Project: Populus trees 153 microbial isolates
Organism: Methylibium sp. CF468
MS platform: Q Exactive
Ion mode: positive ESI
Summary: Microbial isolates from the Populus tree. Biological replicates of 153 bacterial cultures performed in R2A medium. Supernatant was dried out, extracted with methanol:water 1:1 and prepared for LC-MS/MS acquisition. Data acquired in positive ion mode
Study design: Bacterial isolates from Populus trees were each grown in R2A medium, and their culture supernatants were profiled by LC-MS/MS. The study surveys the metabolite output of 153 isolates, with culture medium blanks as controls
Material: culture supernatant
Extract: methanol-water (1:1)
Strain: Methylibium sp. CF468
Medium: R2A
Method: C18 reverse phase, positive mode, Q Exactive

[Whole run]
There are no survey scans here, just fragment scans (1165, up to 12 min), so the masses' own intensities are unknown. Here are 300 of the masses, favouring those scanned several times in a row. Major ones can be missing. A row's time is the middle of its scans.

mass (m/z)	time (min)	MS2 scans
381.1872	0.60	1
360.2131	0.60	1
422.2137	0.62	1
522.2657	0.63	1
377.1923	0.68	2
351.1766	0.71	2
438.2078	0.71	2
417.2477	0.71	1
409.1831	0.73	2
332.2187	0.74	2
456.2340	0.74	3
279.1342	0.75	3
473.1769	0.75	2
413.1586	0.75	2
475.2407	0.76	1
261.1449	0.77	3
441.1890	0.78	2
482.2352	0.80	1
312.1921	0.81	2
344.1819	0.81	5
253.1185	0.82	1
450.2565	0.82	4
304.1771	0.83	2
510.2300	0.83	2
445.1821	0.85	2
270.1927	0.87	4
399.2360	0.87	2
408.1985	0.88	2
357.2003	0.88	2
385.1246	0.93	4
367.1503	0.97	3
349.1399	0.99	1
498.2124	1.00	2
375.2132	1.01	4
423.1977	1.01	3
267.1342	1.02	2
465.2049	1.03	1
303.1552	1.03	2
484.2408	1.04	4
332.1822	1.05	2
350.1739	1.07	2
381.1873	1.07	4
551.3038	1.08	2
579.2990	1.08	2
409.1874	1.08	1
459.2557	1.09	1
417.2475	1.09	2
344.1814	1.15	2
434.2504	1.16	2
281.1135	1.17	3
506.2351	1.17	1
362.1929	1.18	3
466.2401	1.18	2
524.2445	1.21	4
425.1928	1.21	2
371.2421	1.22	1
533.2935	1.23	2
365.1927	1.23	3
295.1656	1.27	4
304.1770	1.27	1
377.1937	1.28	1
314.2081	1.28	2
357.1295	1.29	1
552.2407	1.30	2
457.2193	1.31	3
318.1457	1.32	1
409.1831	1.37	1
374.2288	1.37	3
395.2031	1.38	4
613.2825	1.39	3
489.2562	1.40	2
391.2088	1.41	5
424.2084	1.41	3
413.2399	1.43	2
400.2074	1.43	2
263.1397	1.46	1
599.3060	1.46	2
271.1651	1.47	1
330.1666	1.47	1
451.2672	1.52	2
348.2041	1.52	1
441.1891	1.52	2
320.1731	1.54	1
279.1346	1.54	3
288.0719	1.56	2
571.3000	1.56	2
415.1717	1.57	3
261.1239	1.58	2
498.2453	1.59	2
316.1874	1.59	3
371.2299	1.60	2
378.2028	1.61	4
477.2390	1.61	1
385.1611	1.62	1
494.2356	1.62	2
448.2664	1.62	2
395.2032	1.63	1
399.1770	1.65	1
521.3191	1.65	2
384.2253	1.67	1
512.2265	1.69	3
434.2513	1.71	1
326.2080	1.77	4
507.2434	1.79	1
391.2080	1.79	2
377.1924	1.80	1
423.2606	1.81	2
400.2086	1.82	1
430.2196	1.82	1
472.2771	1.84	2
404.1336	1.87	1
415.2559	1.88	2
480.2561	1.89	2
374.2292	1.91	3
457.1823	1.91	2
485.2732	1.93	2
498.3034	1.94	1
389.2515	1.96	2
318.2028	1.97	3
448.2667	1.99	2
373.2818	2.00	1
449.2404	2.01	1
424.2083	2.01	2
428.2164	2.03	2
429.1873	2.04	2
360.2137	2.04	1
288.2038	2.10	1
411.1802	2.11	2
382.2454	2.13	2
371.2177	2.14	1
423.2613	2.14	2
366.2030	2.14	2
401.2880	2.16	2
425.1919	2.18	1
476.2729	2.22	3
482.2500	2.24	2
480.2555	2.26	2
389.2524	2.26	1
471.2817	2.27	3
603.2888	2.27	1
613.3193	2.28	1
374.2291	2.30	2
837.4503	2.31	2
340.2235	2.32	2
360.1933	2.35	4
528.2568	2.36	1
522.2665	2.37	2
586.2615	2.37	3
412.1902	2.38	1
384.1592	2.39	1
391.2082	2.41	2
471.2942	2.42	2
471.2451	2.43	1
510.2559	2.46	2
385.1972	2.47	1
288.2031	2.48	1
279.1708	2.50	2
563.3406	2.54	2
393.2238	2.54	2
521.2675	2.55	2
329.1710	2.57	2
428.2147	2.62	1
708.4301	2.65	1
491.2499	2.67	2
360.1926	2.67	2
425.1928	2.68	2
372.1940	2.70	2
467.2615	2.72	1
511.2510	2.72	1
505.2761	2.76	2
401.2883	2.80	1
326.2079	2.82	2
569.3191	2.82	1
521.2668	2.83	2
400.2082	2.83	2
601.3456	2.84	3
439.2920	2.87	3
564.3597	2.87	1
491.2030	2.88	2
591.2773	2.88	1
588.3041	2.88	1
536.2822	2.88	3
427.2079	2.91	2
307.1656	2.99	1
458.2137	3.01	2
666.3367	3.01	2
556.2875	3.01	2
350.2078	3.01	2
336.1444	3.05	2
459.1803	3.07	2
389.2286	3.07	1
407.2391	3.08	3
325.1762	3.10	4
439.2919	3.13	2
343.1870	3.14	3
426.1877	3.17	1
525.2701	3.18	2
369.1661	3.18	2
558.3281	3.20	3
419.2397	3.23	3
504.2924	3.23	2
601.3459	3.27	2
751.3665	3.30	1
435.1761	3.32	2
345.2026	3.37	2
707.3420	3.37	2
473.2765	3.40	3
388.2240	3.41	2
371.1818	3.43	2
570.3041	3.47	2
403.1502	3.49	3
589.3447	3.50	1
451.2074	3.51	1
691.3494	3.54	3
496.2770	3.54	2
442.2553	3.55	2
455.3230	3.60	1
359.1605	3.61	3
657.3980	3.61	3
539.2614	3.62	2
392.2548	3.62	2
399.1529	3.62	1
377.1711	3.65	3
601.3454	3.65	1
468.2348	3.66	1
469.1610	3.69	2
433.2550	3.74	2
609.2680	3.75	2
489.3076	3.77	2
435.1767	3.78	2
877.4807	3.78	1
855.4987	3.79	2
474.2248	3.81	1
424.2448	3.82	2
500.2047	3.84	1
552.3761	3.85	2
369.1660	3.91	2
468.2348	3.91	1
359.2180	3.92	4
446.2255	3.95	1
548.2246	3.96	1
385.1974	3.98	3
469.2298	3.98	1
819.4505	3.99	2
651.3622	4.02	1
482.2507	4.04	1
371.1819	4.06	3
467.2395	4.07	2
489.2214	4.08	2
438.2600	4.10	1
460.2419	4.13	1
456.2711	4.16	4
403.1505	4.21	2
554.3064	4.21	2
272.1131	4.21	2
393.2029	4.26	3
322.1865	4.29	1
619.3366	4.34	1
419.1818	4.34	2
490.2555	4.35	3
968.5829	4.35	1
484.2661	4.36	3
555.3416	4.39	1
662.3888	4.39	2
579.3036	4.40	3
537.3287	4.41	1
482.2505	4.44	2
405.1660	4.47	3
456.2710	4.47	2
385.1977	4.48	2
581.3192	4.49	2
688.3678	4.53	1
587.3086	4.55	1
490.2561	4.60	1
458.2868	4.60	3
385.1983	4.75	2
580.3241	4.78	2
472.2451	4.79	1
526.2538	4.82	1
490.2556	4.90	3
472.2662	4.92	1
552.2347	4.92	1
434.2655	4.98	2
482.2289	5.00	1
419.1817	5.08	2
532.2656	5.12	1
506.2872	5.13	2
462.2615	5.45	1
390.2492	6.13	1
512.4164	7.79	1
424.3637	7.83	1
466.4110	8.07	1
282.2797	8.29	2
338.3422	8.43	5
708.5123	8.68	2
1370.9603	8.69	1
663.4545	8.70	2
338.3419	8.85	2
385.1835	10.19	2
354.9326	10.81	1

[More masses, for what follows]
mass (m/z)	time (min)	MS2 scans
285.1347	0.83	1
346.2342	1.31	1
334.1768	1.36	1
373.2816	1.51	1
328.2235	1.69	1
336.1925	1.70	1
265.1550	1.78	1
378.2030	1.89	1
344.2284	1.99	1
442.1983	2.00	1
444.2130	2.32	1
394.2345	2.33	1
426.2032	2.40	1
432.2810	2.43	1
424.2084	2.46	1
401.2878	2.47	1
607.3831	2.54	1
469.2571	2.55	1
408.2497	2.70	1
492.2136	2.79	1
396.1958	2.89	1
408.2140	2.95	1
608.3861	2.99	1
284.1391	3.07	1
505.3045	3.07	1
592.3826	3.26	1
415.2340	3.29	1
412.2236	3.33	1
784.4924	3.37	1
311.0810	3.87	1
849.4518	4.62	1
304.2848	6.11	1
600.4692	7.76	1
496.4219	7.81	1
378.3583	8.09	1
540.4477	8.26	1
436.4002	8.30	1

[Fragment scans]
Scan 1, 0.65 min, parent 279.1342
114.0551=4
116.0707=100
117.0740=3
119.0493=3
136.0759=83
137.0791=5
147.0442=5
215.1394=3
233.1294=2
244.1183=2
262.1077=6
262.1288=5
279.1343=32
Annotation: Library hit: tyrosyl-proline; C14H18N2O4; [M+H]+; NC(Cc1ccc(O)cc1)C(=O)N1CCCC1C(=O)O.
Peaks: 114.0551: C5H8NO2+; 116.0707: C5H10NO2+; 119.0493: C8H7O+; 147.0442: C9H7O2+; 262.1077: C14H16NO4+ loss of NH3; 279.1343: C14H19N2O4+ precursor

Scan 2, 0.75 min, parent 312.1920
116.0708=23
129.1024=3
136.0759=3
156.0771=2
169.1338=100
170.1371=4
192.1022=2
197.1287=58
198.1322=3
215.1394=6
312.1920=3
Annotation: [M+H]+ of C15H25N3O4; a weak lead is Pro-Val-Pro, CC(C)C(NC(=O)C1CCCN1)C(=O)N1CCCC1C(=O)O or something close to it. Confidence 0.52. Class: Carboxylic acids and derivatives.
Peaks: 116.0708: C5H10NO2+; 169.1338: C9H17N2O+; 197.1287: C10H17N2O2+; 215.1394: C10H19N2O3+ loss of C5H7NO; 312.1920: C15H26N3O4+ precursor
Possible structures for C15H25N3O4 [M+H]+ (probability): Pro-Val-Pro, CC(C)C(NC(=O)C1CCCN1)C(=O)N1CCCC1C(=O)O 0.42; Val-pro-pro, CC(C)C(N)C(=O)N1CCCC1C(=O)N1CCCC1C(=O)O 0.11; other 0.47

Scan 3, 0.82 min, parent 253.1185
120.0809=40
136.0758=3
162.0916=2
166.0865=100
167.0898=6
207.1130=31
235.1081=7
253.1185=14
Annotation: Level 3: C12H16N2O4 | [M+H]+ | Ser-phe or isomer | NC(CO)C(=O)NC(Cc1ccccc1)C(=O)O. Compound class: Carboxylic acids and derivatives.
Peaks: 162.0916: C10H12NO+ loss of C2H5NO3; 166.0865: C9H12NO2+ loss of C3H5NO2; 207.1130: C11H15N2O2+ loss of CH2O2; 235.1081: C12H15N2O3+ loss of H2O; 253.1185: C12H17N2O4+ precursor

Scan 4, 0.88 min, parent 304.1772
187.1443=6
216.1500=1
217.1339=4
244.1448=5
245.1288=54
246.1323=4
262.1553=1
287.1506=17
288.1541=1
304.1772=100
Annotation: [M+H]+ of C15H21N5O2; a weak lead is N=C(N)NCCCC1NC(=O)C(Cc2ccccc2)NC1=O or something close to it. Confidence 0.65. Class: Carboxylic acids and derivatives.
Peaks: 187.1443: C9H19N2O2+; 217.1339: C13H17N2O+ loss of C2H5N3O; 244.1448: C14H18N3O+ loss of CH4N2O; 245.1288: C14H17N2O2+ loss of CH5N3; 287.1506: C15H19N4O2+ loss of NH3; 304.1772: C15H22N5O2+ precursor

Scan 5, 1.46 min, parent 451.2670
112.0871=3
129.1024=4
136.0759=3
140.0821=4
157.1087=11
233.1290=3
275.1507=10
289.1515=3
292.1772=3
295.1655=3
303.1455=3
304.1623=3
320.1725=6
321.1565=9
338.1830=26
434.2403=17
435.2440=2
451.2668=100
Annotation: [M+H]+ of C21H34N6O5; a weak lead is Arg-Tyr-Ile, CCC(C)C(NC(=O)C(Cc1ccc(O)cc1)NC(=O)C(N)CCCN=C(N)N)C(=O)O or something close to it. Confidence 0.52. Class: Polypeptides.
Peaks: 112.0871: C5H10N3+; 140.0821: C6H10N3O+; 157.1087: C6H13N4O+; 233.1290: C13H17N2O2+; 275.1507: C14H19N4O2+; 289.1515: C11H21N4O5+; 292.1772: C14H22N5O2+; 295.1655: C15H23N2O4+; 303.1455: C15H19N4O3+; 304.1623: C11H22N5O5+; 320.1725: C15H22N5O3+; 321.1565: C15H21N4O4+; 338.1830: C15H24N5O4+; 434.2403: C21H32N5O5+ loss of NH3; 451.2668: C21H35N6O5+ precursor
Possible structures for C21H34N6O5 [M+H]+ (probability): Arg-Tyr-Ile, CCC(C)C(NC(=O)C(Cc1ccc(O)cc1)NC(=O)C(N)CCCN=C(N)N)C(=O)O 0.05; Arg-Tyr-Leu, CC(C)CC(NC(=O)C(Cc1ccc(O)cc1)NC(=O)C(N)CCCN=C(N)N)C(=O)O 0.05; other 0.90

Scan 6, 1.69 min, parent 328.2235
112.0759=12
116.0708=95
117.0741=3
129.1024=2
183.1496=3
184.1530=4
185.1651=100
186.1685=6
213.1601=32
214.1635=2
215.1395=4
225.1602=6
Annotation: [M+H]+ of C16H29N3O4; a weak lead is Ile-Val-Pro, CCC(C)C(N)C(=O)NC(C(=O)N1CCCC1C(=O)O)C(C)C or something close to it. Confidence 0.52. Class: Carboxylic acids and derivatives.
Peaks: 112.0759: C6H10NO+; 116.0708: C5H10NO2+; 185.1651: C10H21N2O+; 213.1601: C11H21N2O2+; 225.1602: C12H21N2O2+
Possible structures for C16H29N3O4 [M+H]+ (probability): Ile-Val-Pro, CCC(C)C(N)C(=O)NC(C(=O)N1CCCC1C(=O)O)C(C)C 0.06; Leu-Val-Pro, CC(C)CC(N)C(=O)NC(C(=O)N1CCCC1C(=O)O)C(C)C 0.06; Val-Leu-Pro, CC(C)CC(NC(=O)C(N)C(C)C)C(=O)N1CCCC1C(=O)O 0.04; Val-Ile-Pro, CCC(C)C(NC(=O)C(N)C(C)C)C(=O)N1CCCC1C(=O)O 0.03; other 0.81

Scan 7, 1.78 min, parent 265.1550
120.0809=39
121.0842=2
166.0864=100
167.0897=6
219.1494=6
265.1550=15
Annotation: [M+H]+ of C14H20N2O3; a weak lead is 2-(5-aminopentanoylamino)-3-phenylpropanoic acid, NCCCCC(=O)NC(Cc1ccccc1)C(=O)O or something close to it. Confidence 0.51. Class: Carboxylic acids and derivatives.
Peaks: 166.0864: C9H12NO2+ loss of C5H9NO; 219.1494: C13H19N2O+ loss of CH2O2; 265.1550: C14H21N2O3+ precursor
Possible structures for C14H20N2O3 [M+H]+ (probability): 2-(5-aminopentanoylamino)-3-phenylpropanoic acid, NCCCCC(=O)NC(Cc1ccccc1)C(=O)O 0.13; 2-(4-aminopentanoylamino)-3-phenylpropanoic acid, CC(N)CCC(=O)NC(Cc1ccccc1)C(=O)O 0.11; 2-[(4-amino-2-methylbutanoyl)amino]-3-phenylpropanoic acid, CC(CCN)C(=O)NC(Cc1ccccc1)C(=O)O 0.04; other 0.72

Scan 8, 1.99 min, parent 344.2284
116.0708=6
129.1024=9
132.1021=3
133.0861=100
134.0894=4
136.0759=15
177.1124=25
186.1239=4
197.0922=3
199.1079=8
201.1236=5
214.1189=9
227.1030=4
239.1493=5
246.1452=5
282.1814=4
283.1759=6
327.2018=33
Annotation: Likely heptaethylene glycol, OCCOCCOCCOCCOCCOCCOCCO (C14H30O8, [M+NH4]+). Confidence 0.77.
Peaks: 133.0861: C6H13O3+; 177.1124: C8H17O4+; 239.1493: C10H23O6+; 283.1759: C12H27O7+ loss of C2H7NO; 327.2018: C14H31O8+ loss of NH3
Possible structures for C14H30O8 [M+NH4]+ (probability): heptaethylene glycol, OCCOCCOCCOCCOCCOCCOCCO 0.77; other 0.23

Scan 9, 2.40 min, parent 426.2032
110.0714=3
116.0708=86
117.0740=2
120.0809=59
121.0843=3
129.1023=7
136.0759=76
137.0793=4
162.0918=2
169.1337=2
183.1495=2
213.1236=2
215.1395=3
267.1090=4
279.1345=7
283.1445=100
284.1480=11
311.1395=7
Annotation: Likely Phe-Tyr-Pro, NC(Cc1ccccc1)C(=O)NC(Cc1ccc(O)cc1)C(=O)N1CCCC1C(=O)O or a close isomer (C23H27N3O5, [M+H]+). Confidence 0.74. Class: Carboxylic acids and derivatives.
Peaks: 116.0708: C5H10NO2+; 279.1345: C14H19N2O4+; 283.1445: C17H19N2O2+; 311.1395: C18H19N2O3+

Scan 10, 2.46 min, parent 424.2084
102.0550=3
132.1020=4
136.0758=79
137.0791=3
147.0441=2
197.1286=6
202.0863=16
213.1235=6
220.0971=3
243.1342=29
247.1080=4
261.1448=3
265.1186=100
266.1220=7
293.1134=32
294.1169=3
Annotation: [M+H]+ of C20H29N3O7; a weak lead is Tyr-Leu-Glu, CC(C)CC(NC(=O)C(N)Cc1ccc(O)cc1)C(=O)NC(CCC(=O)O)C(=O)O or something close to it. Confidence 0.51.
Peaks: 132.1020: C6H14NO2+; 197.1286: C10H17N2O2+; 202.0863: C12H12NO2+; 213.1235: C10H17N2O3+; 243.1342: C11H19N2O4+; 247.1080: C13H15N2O3+; 265.1186: C13H17N2O4+; 293.1134: C14H17N2O5+

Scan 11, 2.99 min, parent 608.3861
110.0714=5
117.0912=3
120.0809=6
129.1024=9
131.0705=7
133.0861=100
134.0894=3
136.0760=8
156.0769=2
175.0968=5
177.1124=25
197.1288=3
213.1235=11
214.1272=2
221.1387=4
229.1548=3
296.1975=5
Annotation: Likely HO-PEG13-OH, OCCOCCOCCOCCOCCOCCOCCOCCOCCOCCOCCOCCOCCO (C26H54O14, [M+NH4]+). Confidence 0.88. Class: Organooxygen compounds.
Peaks: 131.0705: C6H11O3+; 133.0861: C6H13O3+; 175.0968: C8H15O4+; 177.1124: C8H17O4+
Possible structures for C26H54O14 [M+NH4]+ (probability): HO-PEG13-OH, OCCOCCOCCOCCOCCOCCOCCOCCOCCOCCOCCOCCOCCO 0.88; other 0.12

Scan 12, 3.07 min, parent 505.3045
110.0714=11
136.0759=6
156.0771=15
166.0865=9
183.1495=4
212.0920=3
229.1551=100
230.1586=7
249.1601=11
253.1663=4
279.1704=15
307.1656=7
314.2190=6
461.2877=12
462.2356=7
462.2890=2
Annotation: [M+H]+ of C26H40N4O6; a weak lead is Neuromedin N (1-4), CCC(C)C(N)C(=O)N1CCCC1C(=O)NC(Cc1ccc(O)cc1)C(=O)NC(C(=O)O)C(C)CC or something close to it. This scan alone may not settle the call. Confidence 0.51.
Peaks: 110.0714: C5H8N3+; 156.0771: C6H10N3O2+; 166.0865: C9H12NO2+; 229.1551: C11H21N2O3+; 249.1601: C14H21N2O2+; 279.1704: C15H23N2O3+; 307.1656: C16H23N2O4+; 461.2877: C25H39N3O5+•

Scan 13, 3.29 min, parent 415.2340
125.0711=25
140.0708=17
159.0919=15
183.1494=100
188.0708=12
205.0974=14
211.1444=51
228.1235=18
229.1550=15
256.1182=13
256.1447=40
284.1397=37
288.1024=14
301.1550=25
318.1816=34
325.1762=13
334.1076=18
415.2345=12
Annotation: [M+H]+ of C22H30N4O4; a weak lead is CC(C)CC(NC(=O)C1CCCN1)C(=O)NC(Cc1c[nH]c2ccccc12)C(=O)O or something close to it. Confidence 0.50.
Peaks: 125.0711: C6H9N2O+; 140.0708: C7H10NO2+; 159.0919: C10H11N2+; 183.1494: C10H19N2O+; 188.0708: C11H10NO2+; 205.0974: C11H13N2O2+; 211.1444: C11H19N2O2+; 228.1235: C11H18NO4+; 229.1550: C11H21N2O3+; 256.1447: C15H18N3O+; 284.1397: C16H18N3O2+; 301.1550: C17H21N2O3+; 318.1816: C17H24N3O3+ loss of C5H7NO; 415.2345: C22H31N4O4+ precursor

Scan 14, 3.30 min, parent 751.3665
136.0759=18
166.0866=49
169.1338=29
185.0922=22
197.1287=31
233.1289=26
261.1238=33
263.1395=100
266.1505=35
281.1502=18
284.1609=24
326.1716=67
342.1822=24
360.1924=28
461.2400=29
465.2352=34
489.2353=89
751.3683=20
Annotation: [M+H]+ of C38H50N6O10; a weak lead is CC(C)C(NC(=O)C1CCCN1C(=O)C(N)Cc1ccc(O)cc1)C(=O)NC(CCC(=O)O)C(=O)N1CCCC1C(=O)NC(Cc1ccccc1)C(=O)O or something close to it. Confidence 0.51. Class: Carboxylic acids and derivatives.
Peaks: 166.0866: C9H12NO2+; 169.1338: C9H17N2O+; 185.0922: C8H13N2O3+; 197.1287: C10H17N2O2+; 233.1289: C13H17N2O2+; 261.1238: C14H17N2O3+; 263.1395: C14H19N2O3+; 266.1505: C13H20N3O3+; 284.1609: C13H22N3O4+; 326.1716: C15H24N3O5+; 342.1822: C19H24N3O3+; 360.1924: C19H26N3O4+; 465.2352: C22H33N4O7+; 489.2353: C24H33N4O7+; 751.3683: C38H51N6O10+ precursor
Possible structures for C38H50N6O10 [M+H]+ (probability): CC(C)C(NC(=O)C1CCCN1C(=O)C(N)Cc1ccc(O)cc1)C(=O)NC(CCC(=O)O)C(=O)N1CCCC1C(=O)NC(Cc1ccccc1)C(=O)O 0.22; CC(C)C(NC(=O)C(N)Cc1ccc(O)cc1)C(=O)N1CCCC1C(=O)NC(CCC(=O)O)C(=O)N1CCCC1C(=O)NC(Cc1ccccc1)C(=O)O 0.05; other 0.73

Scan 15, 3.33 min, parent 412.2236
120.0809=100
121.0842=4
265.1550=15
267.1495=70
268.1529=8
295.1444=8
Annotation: Likely Phe-Phe-Val, CC(C)C(NC(=O)C(Cc1ccccc1)NC(=O)C(N)Cc1ccccc1)C(=O)O or a close isomer (C23H29N3O4, [M+H]+). Confidence 0.73. Class: Carboxylic acids and derivatives.
Peaks: 265.1550: C14H21N2O3+; 267.1495: C17H19N2O+; 295.1444: C18H19N2O2+

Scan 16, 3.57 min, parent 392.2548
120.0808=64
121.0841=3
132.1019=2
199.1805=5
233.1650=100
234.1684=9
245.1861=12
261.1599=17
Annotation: [M+H]+ of C21H33N3O4; a weak lead is Phe-Leu-Leu, CC(C)CC(NC(=O)C(CC(C)C)NC(=O)C(N)Cc1ccccc1)C(=O)O or something close to it. Confidence 0.53. Class: Polypeptides.
Peaks: 199.1805: C11H23N2O+; 233.1650: C14H21N2O+; 245.1861: C12H25N2O3+; 261.1599: C15H21N2O2+
Possible structures for C21H33N3O4 [M+H]+ (probability): Phe-Leu-Leu, CC(C)CC(NC(=O)C(CC(C)C)NC(=O)C(N)Cc1ccccc1)C(=O)O 0.34; Phe-Leu-Ile, CCC(C)C(NC(=O)C(CC(C)C)NC(=O)C(N)Cc1ccccc1)C(=O)O 0.14; Phe-Ile-Leu, CCC(C)C(NC(=O)C(N)Cc1ccccc1)C(=O)NC(CC(C)C)C(=O)O 0.08; Phe-Ile-Ile, CCC(C)C(NC(=O)C(NC(=O)C(N)Cc1ccccc1)C(C)CC)C(=O)O 0.05; other 0.39

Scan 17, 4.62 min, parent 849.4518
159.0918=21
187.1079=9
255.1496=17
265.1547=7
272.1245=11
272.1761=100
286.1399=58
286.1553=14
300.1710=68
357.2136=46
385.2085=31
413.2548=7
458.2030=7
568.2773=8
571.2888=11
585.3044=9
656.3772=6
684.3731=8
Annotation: [M+H]+ of C43H60N8O10; a weak lead is CCC(C)C(NC(=O)C(N)Cc1c[nH]c2ccccc12)C(=O)NC(CC(C)C)C(=O)NCC(=O)NC(CC(=O)O)C(=O)NC(C(=O)NC(Cc1ccccc1)C(=O)O)C(C)C or something close to it. Confidence 0.52. Class: Polypeptides.
Peaks: 159.0918: C10H11N2+; 187.1079: C8H15N2O3+; 255.1496: C16H19N2O+; 265.1547: C14H21N2O3+; 272.1245: C11H18N3O5+; 272.1761: C16H22N3O+; 286.1399: C12H20N3O5+; 286.1553: C16H20N3O2+; 300.1710: C17H22N3O2+; 568.2773: C29H38N5O7+; 656.3772: C33H50N7O7+

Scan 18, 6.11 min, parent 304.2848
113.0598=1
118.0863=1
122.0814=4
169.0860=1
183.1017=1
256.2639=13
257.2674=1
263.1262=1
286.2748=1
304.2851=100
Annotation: [M+H]+ of C17H37NO3; a weak lead is N,N-bis(2-hydroxyethyl)tridecan-1-amine oxide, CCCCCCCCCCCCC[N+]([O-])(CCO)CCO or something close to it. Confidence 0.68. Class: Organonitrogen compounds.
Peaks: 113.0598: C6H9O2+; 118.0863: C5H12NO2+; 122.0814: C4H12NO3+; 256.2639: C16H34NO+ loss of CH4O2; 286.2748: C17H36NO2+ loss of H2O; 304.2851: C17H38NO3+ precursor

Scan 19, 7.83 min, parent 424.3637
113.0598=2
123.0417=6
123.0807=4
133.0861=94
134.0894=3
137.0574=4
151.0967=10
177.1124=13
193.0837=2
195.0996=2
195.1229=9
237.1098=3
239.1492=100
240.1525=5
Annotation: Likely Laureth-5, CCCCCCCCCCCCOCCOCCOCCOCCOCCO or a close isomer (C22H46O6, [M+NH4]+). Confidence 0.79.
Peaks: 151.0967: C6H15O4+; 195.1229: C8H19O5+; 239.1492: C10H23O6+
Possible structures for C22H46O6 [M+NH4]+ (probability): Laureth-5, CCCCCCCCCCCCOCCOCCOCCOCCOCCO 0.44; CCCCCCCCCCC(C)OCCOCCOCCOCCOCCO 0.17; CCCCCCCCCC(CC)OCCOCCOCCOCCOCCO 0.04; CCCCCCCC(CCCC)OCCOCCOCCOCCOCCO 0.03; other 0.32

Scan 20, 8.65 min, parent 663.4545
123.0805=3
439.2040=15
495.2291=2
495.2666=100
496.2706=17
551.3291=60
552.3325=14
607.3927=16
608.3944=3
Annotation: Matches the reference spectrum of Tris(2,4-di-tert-butylphenyl)phosphate. Formula C42H63O4P, ion [M+H]+, structure CC(C)(C)c1cc(C(C)(C)C)ccc1OP(=O)(Oc1ccc(C(C)(C)C)cc1C(C)(C)C)Oc1ccc(C(C)(C)C)cc1C(C)(C)C.
Peaks: 439.2040: C26H32O4P+; 495.2666: C30H40O4P+; 551.3291: C34H48O4P+; 607.3927: C38H56O4P+ loss of C4H8

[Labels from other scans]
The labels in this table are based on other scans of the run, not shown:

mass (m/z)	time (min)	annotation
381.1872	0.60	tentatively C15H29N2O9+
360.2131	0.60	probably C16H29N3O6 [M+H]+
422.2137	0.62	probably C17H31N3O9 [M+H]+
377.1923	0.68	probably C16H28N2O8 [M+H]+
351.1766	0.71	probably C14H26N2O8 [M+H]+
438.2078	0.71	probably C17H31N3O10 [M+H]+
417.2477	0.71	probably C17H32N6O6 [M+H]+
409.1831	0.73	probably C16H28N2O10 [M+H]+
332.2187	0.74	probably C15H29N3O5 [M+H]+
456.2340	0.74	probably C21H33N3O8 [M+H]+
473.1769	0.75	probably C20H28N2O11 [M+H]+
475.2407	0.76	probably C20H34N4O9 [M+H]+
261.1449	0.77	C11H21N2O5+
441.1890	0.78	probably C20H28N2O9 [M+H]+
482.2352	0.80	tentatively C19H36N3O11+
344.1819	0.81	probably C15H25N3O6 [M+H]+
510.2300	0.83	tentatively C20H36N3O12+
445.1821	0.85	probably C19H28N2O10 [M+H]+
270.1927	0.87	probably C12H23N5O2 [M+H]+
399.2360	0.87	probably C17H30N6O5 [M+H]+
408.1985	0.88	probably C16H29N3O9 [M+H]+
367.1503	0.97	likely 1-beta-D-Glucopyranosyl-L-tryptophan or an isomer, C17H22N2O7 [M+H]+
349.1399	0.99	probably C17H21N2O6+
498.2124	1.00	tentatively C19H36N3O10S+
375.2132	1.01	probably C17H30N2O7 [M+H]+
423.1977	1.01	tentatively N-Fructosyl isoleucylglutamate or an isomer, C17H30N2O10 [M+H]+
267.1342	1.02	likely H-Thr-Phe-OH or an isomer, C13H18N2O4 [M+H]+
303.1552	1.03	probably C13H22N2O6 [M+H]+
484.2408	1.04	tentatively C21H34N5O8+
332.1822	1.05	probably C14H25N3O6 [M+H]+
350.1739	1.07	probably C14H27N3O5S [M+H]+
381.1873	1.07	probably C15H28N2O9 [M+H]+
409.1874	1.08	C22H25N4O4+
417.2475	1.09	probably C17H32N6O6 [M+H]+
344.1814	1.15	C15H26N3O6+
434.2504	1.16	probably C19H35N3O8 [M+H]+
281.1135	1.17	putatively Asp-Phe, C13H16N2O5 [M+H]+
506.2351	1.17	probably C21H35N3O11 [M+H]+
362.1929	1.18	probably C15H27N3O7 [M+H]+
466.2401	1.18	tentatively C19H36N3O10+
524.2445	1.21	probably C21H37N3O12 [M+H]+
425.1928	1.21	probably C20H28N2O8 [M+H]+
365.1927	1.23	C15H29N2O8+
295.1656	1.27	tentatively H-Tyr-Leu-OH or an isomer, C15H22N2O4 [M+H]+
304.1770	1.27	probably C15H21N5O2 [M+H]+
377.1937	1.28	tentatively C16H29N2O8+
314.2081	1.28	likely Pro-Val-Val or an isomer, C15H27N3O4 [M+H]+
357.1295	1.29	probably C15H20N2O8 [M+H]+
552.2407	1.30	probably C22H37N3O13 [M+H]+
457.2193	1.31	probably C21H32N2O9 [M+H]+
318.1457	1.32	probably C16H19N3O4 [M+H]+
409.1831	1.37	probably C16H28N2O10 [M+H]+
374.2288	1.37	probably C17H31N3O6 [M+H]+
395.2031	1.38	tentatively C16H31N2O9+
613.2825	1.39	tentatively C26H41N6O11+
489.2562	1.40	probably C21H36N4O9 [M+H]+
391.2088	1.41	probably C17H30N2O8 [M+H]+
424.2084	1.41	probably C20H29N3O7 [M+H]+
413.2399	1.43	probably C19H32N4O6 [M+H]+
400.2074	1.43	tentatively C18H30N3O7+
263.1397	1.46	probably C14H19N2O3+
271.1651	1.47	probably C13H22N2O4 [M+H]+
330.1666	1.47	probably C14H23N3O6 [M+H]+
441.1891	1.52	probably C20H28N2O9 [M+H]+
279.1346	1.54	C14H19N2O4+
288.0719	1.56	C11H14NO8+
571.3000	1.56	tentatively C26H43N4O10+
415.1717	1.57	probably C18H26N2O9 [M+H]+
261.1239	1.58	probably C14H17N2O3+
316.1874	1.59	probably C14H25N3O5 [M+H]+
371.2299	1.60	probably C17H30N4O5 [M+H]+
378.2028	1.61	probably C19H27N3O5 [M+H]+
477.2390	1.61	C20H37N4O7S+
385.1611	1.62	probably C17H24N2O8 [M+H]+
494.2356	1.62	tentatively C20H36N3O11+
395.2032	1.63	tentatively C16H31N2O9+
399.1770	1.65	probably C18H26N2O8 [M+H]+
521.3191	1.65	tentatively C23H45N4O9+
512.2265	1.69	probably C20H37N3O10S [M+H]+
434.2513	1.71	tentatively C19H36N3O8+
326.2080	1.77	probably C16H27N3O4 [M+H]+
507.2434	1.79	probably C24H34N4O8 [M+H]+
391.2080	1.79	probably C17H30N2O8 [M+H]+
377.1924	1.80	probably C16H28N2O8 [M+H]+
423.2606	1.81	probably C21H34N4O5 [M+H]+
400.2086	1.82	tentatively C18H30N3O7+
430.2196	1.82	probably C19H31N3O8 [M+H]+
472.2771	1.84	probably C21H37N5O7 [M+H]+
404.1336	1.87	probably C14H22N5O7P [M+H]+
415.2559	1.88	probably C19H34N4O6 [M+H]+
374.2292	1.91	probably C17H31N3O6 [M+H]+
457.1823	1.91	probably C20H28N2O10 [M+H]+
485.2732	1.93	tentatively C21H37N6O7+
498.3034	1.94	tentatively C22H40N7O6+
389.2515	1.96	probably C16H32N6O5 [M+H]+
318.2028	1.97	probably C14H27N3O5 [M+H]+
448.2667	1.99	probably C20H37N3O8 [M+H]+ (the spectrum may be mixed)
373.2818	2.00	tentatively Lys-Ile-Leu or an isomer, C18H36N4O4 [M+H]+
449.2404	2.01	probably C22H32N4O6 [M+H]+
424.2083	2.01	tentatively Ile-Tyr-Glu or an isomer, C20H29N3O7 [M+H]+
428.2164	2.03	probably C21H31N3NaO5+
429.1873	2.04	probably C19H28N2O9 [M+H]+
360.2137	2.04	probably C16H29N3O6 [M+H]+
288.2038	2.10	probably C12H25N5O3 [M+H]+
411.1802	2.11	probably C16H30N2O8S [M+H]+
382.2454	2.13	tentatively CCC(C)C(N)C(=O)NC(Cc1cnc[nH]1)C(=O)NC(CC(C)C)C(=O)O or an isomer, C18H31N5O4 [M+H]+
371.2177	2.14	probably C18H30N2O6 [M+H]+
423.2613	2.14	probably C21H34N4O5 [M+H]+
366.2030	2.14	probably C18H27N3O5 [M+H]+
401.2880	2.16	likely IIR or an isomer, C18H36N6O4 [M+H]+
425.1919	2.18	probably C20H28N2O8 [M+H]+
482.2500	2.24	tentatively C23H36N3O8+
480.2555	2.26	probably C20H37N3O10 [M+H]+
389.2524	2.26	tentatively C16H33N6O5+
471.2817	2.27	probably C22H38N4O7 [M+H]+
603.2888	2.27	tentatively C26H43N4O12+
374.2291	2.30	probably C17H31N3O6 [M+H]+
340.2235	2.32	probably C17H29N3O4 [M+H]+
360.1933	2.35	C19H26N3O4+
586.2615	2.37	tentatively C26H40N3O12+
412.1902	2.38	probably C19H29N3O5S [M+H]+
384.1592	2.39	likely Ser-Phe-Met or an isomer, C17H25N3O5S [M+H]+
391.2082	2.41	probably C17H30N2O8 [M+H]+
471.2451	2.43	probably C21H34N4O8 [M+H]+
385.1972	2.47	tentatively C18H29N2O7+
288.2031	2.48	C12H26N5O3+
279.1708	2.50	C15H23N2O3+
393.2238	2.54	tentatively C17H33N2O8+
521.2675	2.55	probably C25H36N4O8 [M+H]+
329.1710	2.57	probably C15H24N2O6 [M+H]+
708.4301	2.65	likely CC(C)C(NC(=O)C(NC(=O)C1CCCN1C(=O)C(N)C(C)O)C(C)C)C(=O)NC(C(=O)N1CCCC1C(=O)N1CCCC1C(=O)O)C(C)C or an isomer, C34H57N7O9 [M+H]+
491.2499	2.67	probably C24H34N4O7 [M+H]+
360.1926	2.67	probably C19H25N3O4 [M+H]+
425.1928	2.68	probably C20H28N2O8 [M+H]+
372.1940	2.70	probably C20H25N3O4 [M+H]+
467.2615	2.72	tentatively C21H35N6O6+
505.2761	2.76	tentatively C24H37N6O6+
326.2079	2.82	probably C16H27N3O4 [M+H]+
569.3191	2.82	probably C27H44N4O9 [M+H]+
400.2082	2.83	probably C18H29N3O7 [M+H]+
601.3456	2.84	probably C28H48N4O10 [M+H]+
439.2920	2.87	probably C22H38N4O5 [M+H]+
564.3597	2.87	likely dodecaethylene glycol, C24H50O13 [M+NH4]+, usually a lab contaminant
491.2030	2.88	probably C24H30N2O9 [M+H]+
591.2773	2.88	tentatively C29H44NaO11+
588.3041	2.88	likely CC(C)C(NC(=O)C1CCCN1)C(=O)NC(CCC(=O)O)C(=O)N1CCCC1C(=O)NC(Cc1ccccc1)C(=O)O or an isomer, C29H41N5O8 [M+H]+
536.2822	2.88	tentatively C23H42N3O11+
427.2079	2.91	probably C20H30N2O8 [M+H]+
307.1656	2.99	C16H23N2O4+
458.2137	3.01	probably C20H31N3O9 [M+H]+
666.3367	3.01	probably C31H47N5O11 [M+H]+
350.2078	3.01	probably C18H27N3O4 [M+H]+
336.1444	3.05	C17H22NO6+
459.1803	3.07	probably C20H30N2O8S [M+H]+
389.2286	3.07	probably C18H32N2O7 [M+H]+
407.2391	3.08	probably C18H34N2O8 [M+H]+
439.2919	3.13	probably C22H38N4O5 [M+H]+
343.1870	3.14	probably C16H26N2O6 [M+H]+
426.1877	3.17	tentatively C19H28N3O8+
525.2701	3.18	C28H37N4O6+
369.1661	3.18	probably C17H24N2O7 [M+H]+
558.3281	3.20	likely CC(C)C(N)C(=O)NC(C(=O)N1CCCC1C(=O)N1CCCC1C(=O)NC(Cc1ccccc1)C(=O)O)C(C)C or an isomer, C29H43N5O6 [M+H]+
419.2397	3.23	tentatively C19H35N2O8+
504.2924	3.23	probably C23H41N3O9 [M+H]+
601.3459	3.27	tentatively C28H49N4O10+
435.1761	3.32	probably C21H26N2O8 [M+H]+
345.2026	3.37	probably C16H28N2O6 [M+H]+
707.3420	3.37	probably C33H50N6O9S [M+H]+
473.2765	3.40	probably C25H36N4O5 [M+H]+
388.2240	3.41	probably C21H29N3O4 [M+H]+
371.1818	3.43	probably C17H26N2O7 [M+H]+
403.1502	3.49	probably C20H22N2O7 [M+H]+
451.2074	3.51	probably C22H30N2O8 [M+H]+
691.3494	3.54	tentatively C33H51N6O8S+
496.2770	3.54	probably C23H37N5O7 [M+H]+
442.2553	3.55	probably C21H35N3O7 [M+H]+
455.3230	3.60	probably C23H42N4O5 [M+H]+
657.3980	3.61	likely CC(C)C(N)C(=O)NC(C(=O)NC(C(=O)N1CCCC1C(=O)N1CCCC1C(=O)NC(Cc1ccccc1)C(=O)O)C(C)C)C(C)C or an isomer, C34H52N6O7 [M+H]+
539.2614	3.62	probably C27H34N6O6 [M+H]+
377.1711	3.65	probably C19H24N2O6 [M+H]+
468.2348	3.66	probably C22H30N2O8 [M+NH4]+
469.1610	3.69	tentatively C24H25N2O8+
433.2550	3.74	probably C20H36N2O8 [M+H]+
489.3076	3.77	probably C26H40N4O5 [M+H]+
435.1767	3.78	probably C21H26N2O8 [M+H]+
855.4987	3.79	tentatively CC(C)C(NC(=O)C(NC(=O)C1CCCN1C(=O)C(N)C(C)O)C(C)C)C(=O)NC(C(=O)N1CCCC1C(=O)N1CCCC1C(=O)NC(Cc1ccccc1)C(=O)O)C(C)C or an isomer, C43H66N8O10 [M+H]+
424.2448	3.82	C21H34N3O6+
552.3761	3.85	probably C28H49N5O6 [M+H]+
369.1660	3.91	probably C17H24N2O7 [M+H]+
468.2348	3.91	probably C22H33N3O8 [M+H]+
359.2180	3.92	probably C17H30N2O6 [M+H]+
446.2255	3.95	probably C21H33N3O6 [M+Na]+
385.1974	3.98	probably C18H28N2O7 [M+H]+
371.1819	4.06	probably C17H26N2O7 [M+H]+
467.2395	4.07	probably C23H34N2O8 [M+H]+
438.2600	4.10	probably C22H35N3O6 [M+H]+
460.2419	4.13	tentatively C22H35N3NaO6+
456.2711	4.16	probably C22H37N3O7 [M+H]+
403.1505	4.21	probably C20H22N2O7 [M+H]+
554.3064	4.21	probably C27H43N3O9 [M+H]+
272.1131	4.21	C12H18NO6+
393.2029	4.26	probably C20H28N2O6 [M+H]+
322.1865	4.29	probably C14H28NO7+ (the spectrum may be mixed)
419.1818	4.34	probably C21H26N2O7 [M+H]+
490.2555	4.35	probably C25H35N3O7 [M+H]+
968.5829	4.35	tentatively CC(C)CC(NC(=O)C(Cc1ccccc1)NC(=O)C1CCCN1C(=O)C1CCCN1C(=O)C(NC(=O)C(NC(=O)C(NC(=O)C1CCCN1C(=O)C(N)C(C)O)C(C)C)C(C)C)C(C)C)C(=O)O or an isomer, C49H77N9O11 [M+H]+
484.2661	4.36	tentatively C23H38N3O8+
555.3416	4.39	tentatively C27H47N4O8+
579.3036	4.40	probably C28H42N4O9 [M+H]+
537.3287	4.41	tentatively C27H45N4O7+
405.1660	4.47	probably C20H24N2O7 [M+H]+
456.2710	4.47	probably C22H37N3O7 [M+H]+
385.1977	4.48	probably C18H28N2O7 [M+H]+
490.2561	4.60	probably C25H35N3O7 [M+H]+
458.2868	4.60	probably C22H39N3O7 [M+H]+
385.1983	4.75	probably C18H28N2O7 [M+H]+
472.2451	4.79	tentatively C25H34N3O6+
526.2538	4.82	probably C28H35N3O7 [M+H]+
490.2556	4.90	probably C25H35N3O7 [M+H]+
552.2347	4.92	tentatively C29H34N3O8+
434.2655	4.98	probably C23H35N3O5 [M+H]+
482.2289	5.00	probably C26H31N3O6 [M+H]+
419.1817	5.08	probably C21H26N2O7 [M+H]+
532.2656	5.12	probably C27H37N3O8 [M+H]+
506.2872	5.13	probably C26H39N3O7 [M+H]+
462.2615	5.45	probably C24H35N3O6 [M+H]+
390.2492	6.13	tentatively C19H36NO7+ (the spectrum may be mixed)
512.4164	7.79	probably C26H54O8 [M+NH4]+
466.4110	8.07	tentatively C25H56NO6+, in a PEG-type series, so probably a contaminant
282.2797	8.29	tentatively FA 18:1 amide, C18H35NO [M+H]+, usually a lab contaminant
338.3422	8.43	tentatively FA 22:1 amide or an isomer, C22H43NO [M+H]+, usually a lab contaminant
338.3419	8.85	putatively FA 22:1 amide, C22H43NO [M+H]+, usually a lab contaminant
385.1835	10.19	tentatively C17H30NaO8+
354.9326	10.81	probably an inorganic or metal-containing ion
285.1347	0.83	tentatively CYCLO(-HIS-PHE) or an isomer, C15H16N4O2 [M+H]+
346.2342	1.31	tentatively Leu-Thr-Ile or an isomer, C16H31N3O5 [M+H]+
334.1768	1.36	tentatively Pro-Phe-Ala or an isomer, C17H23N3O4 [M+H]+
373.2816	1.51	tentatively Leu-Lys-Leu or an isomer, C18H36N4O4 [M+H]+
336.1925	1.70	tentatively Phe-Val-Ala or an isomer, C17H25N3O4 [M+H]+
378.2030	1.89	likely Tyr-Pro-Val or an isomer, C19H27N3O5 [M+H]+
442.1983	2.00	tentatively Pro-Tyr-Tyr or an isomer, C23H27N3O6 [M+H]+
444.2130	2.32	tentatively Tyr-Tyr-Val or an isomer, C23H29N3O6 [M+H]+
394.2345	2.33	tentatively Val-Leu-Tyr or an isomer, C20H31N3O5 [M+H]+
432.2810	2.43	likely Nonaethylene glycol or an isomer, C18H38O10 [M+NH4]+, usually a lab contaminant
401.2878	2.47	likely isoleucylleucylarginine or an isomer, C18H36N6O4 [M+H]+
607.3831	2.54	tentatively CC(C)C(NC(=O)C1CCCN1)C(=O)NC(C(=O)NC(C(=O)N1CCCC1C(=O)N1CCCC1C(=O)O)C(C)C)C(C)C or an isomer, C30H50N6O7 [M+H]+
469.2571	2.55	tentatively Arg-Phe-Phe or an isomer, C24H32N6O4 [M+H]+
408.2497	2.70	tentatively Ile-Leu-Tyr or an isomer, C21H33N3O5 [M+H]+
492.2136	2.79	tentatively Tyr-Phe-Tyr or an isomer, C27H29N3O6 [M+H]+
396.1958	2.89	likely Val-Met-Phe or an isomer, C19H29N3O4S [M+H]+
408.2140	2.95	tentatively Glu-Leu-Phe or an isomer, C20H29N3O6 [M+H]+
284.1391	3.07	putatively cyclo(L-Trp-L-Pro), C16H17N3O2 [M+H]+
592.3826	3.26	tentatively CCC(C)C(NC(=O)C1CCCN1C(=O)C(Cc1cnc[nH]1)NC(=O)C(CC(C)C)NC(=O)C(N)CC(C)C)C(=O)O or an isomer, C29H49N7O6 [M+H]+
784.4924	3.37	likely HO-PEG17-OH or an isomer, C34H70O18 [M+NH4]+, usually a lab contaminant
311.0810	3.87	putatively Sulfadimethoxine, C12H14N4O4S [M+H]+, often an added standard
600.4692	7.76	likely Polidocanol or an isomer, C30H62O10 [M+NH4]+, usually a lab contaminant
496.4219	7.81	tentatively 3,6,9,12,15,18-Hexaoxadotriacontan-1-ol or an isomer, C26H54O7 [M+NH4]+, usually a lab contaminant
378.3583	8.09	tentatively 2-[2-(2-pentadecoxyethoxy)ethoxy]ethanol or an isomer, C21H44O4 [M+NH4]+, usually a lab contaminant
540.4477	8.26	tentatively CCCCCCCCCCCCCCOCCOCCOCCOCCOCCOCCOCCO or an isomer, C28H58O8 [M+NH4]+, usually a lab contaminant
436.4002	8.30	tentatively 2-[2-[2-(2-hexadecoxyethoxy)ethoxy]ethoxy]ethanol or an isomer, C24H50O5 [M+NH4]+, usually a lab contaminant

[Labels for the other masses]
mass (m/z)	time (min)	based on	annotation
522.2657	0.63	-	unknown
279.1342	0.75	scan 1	putatively tyrosyl-proline, C14H18N2O4 [M+H]+
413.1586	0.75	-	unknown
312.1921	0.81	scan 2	tentatively Pro-Val-Pro or an isomer, C15H25N3O4 [M+H]+
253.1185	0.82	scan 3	tentatively Ser-phe or an isomer, C12H16N2O4 [M+H]+
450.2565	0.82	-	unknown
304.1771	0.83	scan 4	tentatively N=C(N)NCCCC1NC(=O)C(Cc2ccccc2)NC1=O or an isomer, C15H21N5O2 [M+H]+
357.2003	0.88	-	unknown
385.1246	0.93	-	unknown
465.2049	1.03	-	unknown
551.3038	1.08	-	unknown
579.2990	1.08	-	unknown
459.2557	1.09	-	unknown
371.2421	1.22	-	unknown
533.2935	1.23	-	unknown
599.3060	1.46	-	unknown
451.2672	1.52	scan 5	tentatively Arg-Tyr-Ile or an isomer, C21H34N6O5 [M+H]+
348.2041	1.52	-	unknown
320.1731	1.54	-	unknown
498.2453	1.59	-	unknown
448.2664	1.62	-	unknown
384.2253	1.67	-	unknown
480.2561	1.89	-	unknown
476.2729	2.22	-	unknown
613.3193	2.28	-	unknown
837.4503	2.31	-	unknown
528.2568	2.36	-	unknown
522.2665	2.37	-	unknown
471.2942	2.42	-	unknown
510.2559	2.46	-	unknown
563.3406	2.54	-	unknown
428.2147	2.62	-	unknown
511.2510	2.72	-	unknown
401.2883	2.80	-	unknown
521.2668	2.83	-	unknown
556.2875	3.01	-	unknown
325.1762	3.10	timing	probably [M+H-H2O]+ of the molecule that gives 343.1870 (C16H26N2O6)
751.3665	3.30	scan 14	tentatively CC(C)C(NC(=O)C1CCCN1C(=O)C(N)Cc1ccc(O)cc1)C(=O)NC(CCC(=O)O)C(=O)N1CCCC1C(=O)NC(Cc1ccccc1)C(=O)O or an isomer, C38H50N6O10 [M+H]+
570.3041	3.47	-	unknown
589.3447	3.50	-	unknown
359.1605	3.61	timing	probably [M+H-H2O]+ of the molecule that gives 377.1711 (C19H24N2O6)
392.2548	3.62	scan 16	tentatively Phe-Leu-Leu or an isomer, C21H33N3O4 [M+H]+
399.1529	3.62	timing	probably [M+Na]+ of the molecule that gives 377.1711 (C19H24N2O6)
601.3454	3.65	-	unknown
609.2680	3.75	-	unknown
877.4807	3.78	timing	probably [M+Na]+ of the molecule that gives 855.4987 (C43H66N8O10)
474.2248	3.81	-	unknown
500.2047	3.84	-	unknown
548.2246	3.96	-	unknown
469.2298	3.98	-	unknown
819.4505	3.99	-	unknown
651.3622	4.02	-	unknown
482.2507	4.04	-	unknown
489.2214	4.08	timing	probably [M+Na]+ of the molecule that gives 467.2395 (C23H34N2O8)
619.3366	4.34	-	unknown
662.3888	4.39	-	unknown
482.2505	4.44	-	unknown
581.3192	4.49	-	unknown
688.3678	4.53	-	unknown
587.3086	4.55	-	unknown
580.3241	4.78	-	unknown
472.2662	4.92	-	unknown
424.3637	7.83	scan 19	likely Laureth-5 or an isomer, C22H46O6 [M+NH4]+, usually a lab contaminant
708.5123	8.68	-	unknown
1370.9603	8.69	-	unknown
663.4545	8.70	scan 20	putatively Tris(2,4-di-tert-butylphenyl)phosphate, C42H63O4P [M+H]+, usually a lab contaminant
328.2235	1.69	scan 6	tentatively Ile-Val-Pro or an isomer, C16H29N3O4 [M+H]+
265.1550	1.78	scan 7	tentatively 2-(5-aminopentanoylamino)-3-phenylpropanoic acid or an isomer, C14H20N2O3 [M+H]+
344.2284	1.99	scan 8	likely heptaethylene glycol, C14H30O8 [M+NH4]+, usually a lab contaminant
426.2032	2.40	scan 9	likely Phe-Tyr-Pro or an isomer, C23H27N3O5 [M+H]+
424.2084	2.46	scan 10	tentatively Tyr-Leu-Glu or an isomer, C20H29N3O7 [M+H]+
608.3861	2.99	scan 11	likely HO-PEG13-OH, C26H54O14 [M+NH4]+, usually a lab contaminant
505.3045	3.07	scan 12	tentatively Neuromedin N (1-4) or an isomer, C26H40N4O6 [M+H]+
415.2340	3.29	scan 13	tentatively CC(C)CC(NC(=O)C1CCCN1)C(=O)NC(Cc1c[nH]c2ccccc12)C(=O)O or an isomer, C22H30N4O4 [M+H]+
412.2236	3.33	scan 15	likely Phe-Phe-Val or an isomer, C23H29N3O4 [M+H]+
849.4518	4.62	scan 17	tentatively CCC(C)C(NC(=O)C(N)Cc1c[nH]c2ccccc12)C(=O)NC(CC(C)C)C(=O)NCC(=O)NC(CC(=O)O)C(=O)NC(C(=O)NC(Cc1ccccc1)C(=O)O)C(C)C or an isomer, C43H60N8O10 [M+H]+
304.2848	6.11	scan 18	tentatively N,N-bis(2-hydroxyethyl)tridecan-1-amine oxide or an isomer, C17H37NO3 [M+H]+, usually a lab contaminant

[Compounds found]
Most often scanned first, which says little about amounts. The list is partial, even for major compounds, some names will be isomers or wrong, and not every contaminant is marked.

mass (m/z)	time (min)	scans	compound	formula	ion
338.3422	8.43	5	tentatively FA 22:1 amide or an isomer, usually a lab contaminant	C22H43NO	[M+H]+
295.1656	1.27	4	tentatively H-Tyr-Leu-OH or an isomer	C15H22N2O4	[M+H]+
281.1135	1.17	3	putatively Asp-Phe	C13H16N2O5	[M+H]+
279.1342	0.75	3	putatively tyrosyl-proline	C14H18N2O4	[M+H]+
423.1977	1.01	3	tentatively N-Fructosyl isoleucylglutamate or an isomer	C17H30N2O10	[M+H]+
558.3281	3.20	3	likely CC(C)C(N)C(=O)NC(C(=O)N1CCCC1C(=O)N1CCCC1C(=O)NC(Cc1ccccc1)C(=O)O)C(C)C or an isomer	C29H43N5O6	[M+H]+
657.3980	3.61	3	likely CC(C)C(N)C(=O)NC(C(=O)NC(C(=O)N1CCCC1C(=O)N1CCCC1C(=O)NC(Cc1ccccc1)C(=O)O)C(C)C)C(C)C or an isomer	C34H52N6O7	[M+H]+
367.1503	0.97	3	likely 1-beta-D-Glucopyranosyl-L-tryptophan or an isomer	C17H22N2O7	[M+H]+
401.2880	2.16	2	likely IIR or an isomer	C18H36N6O4	[M+H]+
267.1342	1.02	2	likely H-Thr-Phe-OH or an isomer	C13H18N2O4	[M+H]+
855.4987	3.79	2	tentatively CC(C)C(NC(=O)C(NC(=O)C1CCCN1C(=O)C(N)C(C)O)C(C)C)C(=O)NC(C(=O)N1CCCC1C(=O)N1CCCC1C(=O)NC(Cc1ccccc1)C(=O)O)C(C)C or an isomer	C43H66N8O10	[M+H]+
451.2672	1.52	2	tentatively Arg-Tyr-Ile or an isomer	C21H34N6O5	[M+H]+
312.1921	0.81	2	tentatively Pro-Val-Pro or an isomer	C15H25N3O4	[M+H]+
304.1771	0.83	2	tentatively N=C(N)NCCCC1NC(=O)C(Cc2ccccc2)NC1=O or an isomer	C15H21N5O2	[M+H]+
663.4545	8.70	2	putatively Tris(2,4-di-tert-butylphenyl)phosphate, usually a lab contaminant	C42H63O4P	[M+H]+
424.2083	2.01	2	tentatively Ile-Tyr-Glu or an isomer	C20H29N3O7	[M+H]+
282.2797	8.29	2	tentatively FA 18:1 amide, usually a lab contaminant	C18H35NO	[M+H]+
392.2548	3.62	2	tentatively Phe-Leu-Leu or an isomer	C21H33N3O4	[M+H]+
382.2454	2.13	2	tentatively CCC(C)C(N)C(=O)NC(Cc1cnc[nH]1)C(=O)NC(CC(C)C)C(=O)O or an isomer	C18H31N5O4	[M+H]+
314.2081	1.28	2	likely Pro-Val-Val or an isomer	C15H27N3O4	[M+H]+
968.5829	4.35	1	tentatively CC(C)CC(NC(=O)C(Cc1ccccc1)NC(=O)C1CCCN1C(=O)C1CCCN1C(=O)C(NC(=O)C(NC(=O)C(NC(=O)C1CCCN1C(=O)C(N)C(C)O)C(C)C)C(C)C)C(C)C)C(=O)O or an isomer	C49H77N9O11	[M+H]+
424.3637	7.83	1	likely Laureth-5 or an isomer, usually a lab contaminant	C22H46O6	[M+NH4]+
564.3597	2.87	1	likely dodecaethylene glycol, usually a lab contaminant	C24H50O13	[M+NH4]+
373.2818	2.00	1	tentatively Lys-Ile-Leu or an isomer	C18H36N4O4	[M+H]+
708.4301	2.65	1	likely CC(C)C(NC(=O)C(NC(=O)C1CCCN1C(=O)C(N)C(C)O)C(C)C)C(=O)NC(C(=O)N1CCCC1C(=O)N1CCCC1C(=O)O)C(C)C or an isomer	C34H57N7O9	[M+H]+
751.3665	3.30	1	tentatively CC(C)C(NC(=O)C1CCCN1C(=O)C(N)Cc1ccc(O)cc1)C(=O)NC(CCC(=O)O)C(=O)N1CCCC1C(=O)NC(Cc1ccccc1)C(=O)O or an isomer	C38H50N6O10	[M+H]+
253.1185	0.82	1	tentatively Ser-phe or an isomer	C12H16N2O4	[M+H]+
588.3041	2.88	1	likely CC(C)C(NC(=O)C1CCCN1)C(=O)NC(CCC(=O)O)C(=O)N1CCCC1C(=O)NC(Cc1ccccc1)C(=O)O or an isomer	C29H41N5O8	[M+H]+
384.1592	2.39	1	likely Ser-Phe-Met or an isomer	C17H25N3O5S	[M+H]+
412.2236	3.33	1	likely Phe-Phe-Val or an isomer	C23H29N3O4	[M+H]+
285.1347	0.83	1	tentatively CYCLO(-HIS-PHE) or an isomer	C15H16N4O2	[M+H]+
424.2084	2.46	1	tentatively Tyr-Leu-Glu or an isomer	C20H29N3O7	[M+H]+
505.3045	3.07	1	tentatively Neuromedin N (1-4) or an isomer	C26H40N4O6	[M+H]+
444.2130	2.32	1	tentatively Tyr-Tyr-Val or an isomer	C23H29N3O6	[M+H]+
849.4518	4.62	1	tentatively CCC(C)C(NC(=O)C(N)Cc1c[nH]c2ccccc12)C(=O)NC(CC(C)C)C(=O)NCC(=O)NC(CC(=O)O)C(=O)NC(C(=O)NC(Cc1ccccc1)C(=O)O)C(C)C or an isomer	C43H60N8O10	[M+H]+
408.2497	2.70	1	tentatively Ile-Leu-Tyr or an isomer	C21H33N3O5	[M+H]+
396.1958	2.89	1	likely Val-Met-Phe or an isomer	C19H29N3O4S	[M+H]+
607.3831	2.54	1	tentatively CC(C)C(NC(=O)C1CCCN1)C(=O)NC(C(=O)NC(C(=O)N1CCCC1C(=O)N1CCCC1C(=O)O)C(C)C)C(C)C or an isomer	C30H50N6O7	[M+H]+
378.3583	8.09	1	tentatively 2-[2-(2-pentadecoxyethoxy)ethoxy]ethanol or an isomer, usually a lab contaminant	C21H44O4	[M+NH4]+
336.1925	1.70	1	tentatively Phe-Val-Ala or an isomer	C17H25N3O4	[M+H]+
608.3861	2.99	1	likely HO-PEG13-OH, usually a lab contaminant	C26H54O14	[M+NH4]+
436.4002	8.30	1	tentatively 2-[2-[2-(2-hexadecoxyethoxy)ethoxy]ethoxy]ethanol or an isomer, usually a lab contaminant	C24H50O5	[M+NH4]+
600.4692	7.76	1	likely Polidocanol or an isomer, usually a lab contaminant	C30H62O10	[M+NH4]+
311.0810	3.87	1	putatively Sulfadimethoxine, often an added standard	C12H14N4O4S	[M+H]+
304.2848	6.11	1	tentatively N,N-bis(2-hydroxyethyl)tridecan-1-amine oxide or an isomer, usually a lab contaminant	C17H37NO3	[M+H]+
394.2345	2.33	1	tentatively Val-Leu-Tyr or an isomer	C20H31N3O5	[M+H]+
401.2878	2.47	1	likely isoleucylleucylarginine or an isomer	C18H36N6O4	[M+H]+
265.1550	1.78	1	tentatively 2-(5-aminopentanoylamino)-3-phenylpropanoic acid or an isomer	C14H20N2O3	[M+H]+
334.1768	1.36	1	tentatively Pro-Phe-Ala or an isomer	C17H23N3O4	[M+H]+
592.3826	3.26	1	tentatively CCC(C)C(NC(=O)C1CCCN1C(=O)C(Cc1cnc[nH]1)NC(=O)C(CC(C)C)NC(=O)C(N)CC(C)C)C(=O)O or an isomer	C29H49N7O6	[M+H]+
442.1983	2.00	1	tentatively Pro-Tyr-Tyr or an isomer	C23H27N3O6	[M+H]+
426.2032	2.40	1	likely Phe-Tyr-Pro or an isomer	C23H27N3O5	[M+H]+
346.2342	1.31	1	tentatively Leu-Thr-Ile or an isomer	C16H31N3O5	[M+H]+
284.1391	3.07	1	putatively cyclo(L-Trp-L-Pro)	C16H17N3O2	[M+H]+
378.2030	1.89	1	likely Tyr-Pro-Val or an isomer	C19H27N3O5	[M+H]+
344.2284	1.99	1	likely heptaethylene glycol, usually a lab contaminant	C14H30O8	[M+NH4]+
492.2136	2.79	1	tentatively Tyr-Phe-Tyr or an isomer	C27H29N3O6	[M+H]+
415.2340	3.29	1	tentatively CC(C)CC(NC(=O)C1CCCN1)C(=O)NC(Cc1c[nH]c2ccccc12)C(=O)O or an isomer	C22H30N4O4	[M+H]+
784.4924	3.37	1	likely HO-PEG17-OH or an isomer, usually a lab contaminant	C34H70O18	[M+NH4]+
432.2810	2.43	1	likely Nonaethylene glycol or an isomer, usually a lab contaminant	C18H38O10	[M+NH4]+
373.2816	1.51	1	tentatively Leu-Lys-Leu or an isomer	C18H36N4O4	[M+H]+
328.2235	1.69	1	tentatively Ile-Val-Pro or an isomer	C16H29N3O4	[M+H]+
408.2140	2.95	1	tentatively Glu-Leu-Phe or an isomer	C20H29N3O6	[M+H]+
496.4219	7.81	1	tentatively 3,6,9,12,15,18-Hexaoxadotriacontan-1-ol or an isomer, usually a lab contaminant	C26H54O7	[M+NH4]+
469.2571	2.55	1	tentatively Arg-Phe-Phe or an isomer	C24H32N6O4	[M+H]+
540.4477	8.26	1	tentatively CCCCCCCCCCCCCCOCCOCCOCCOCCOCCOCCOCCO or an isomer, usually a lab contaminant	C28H58O8	[M+NH4]+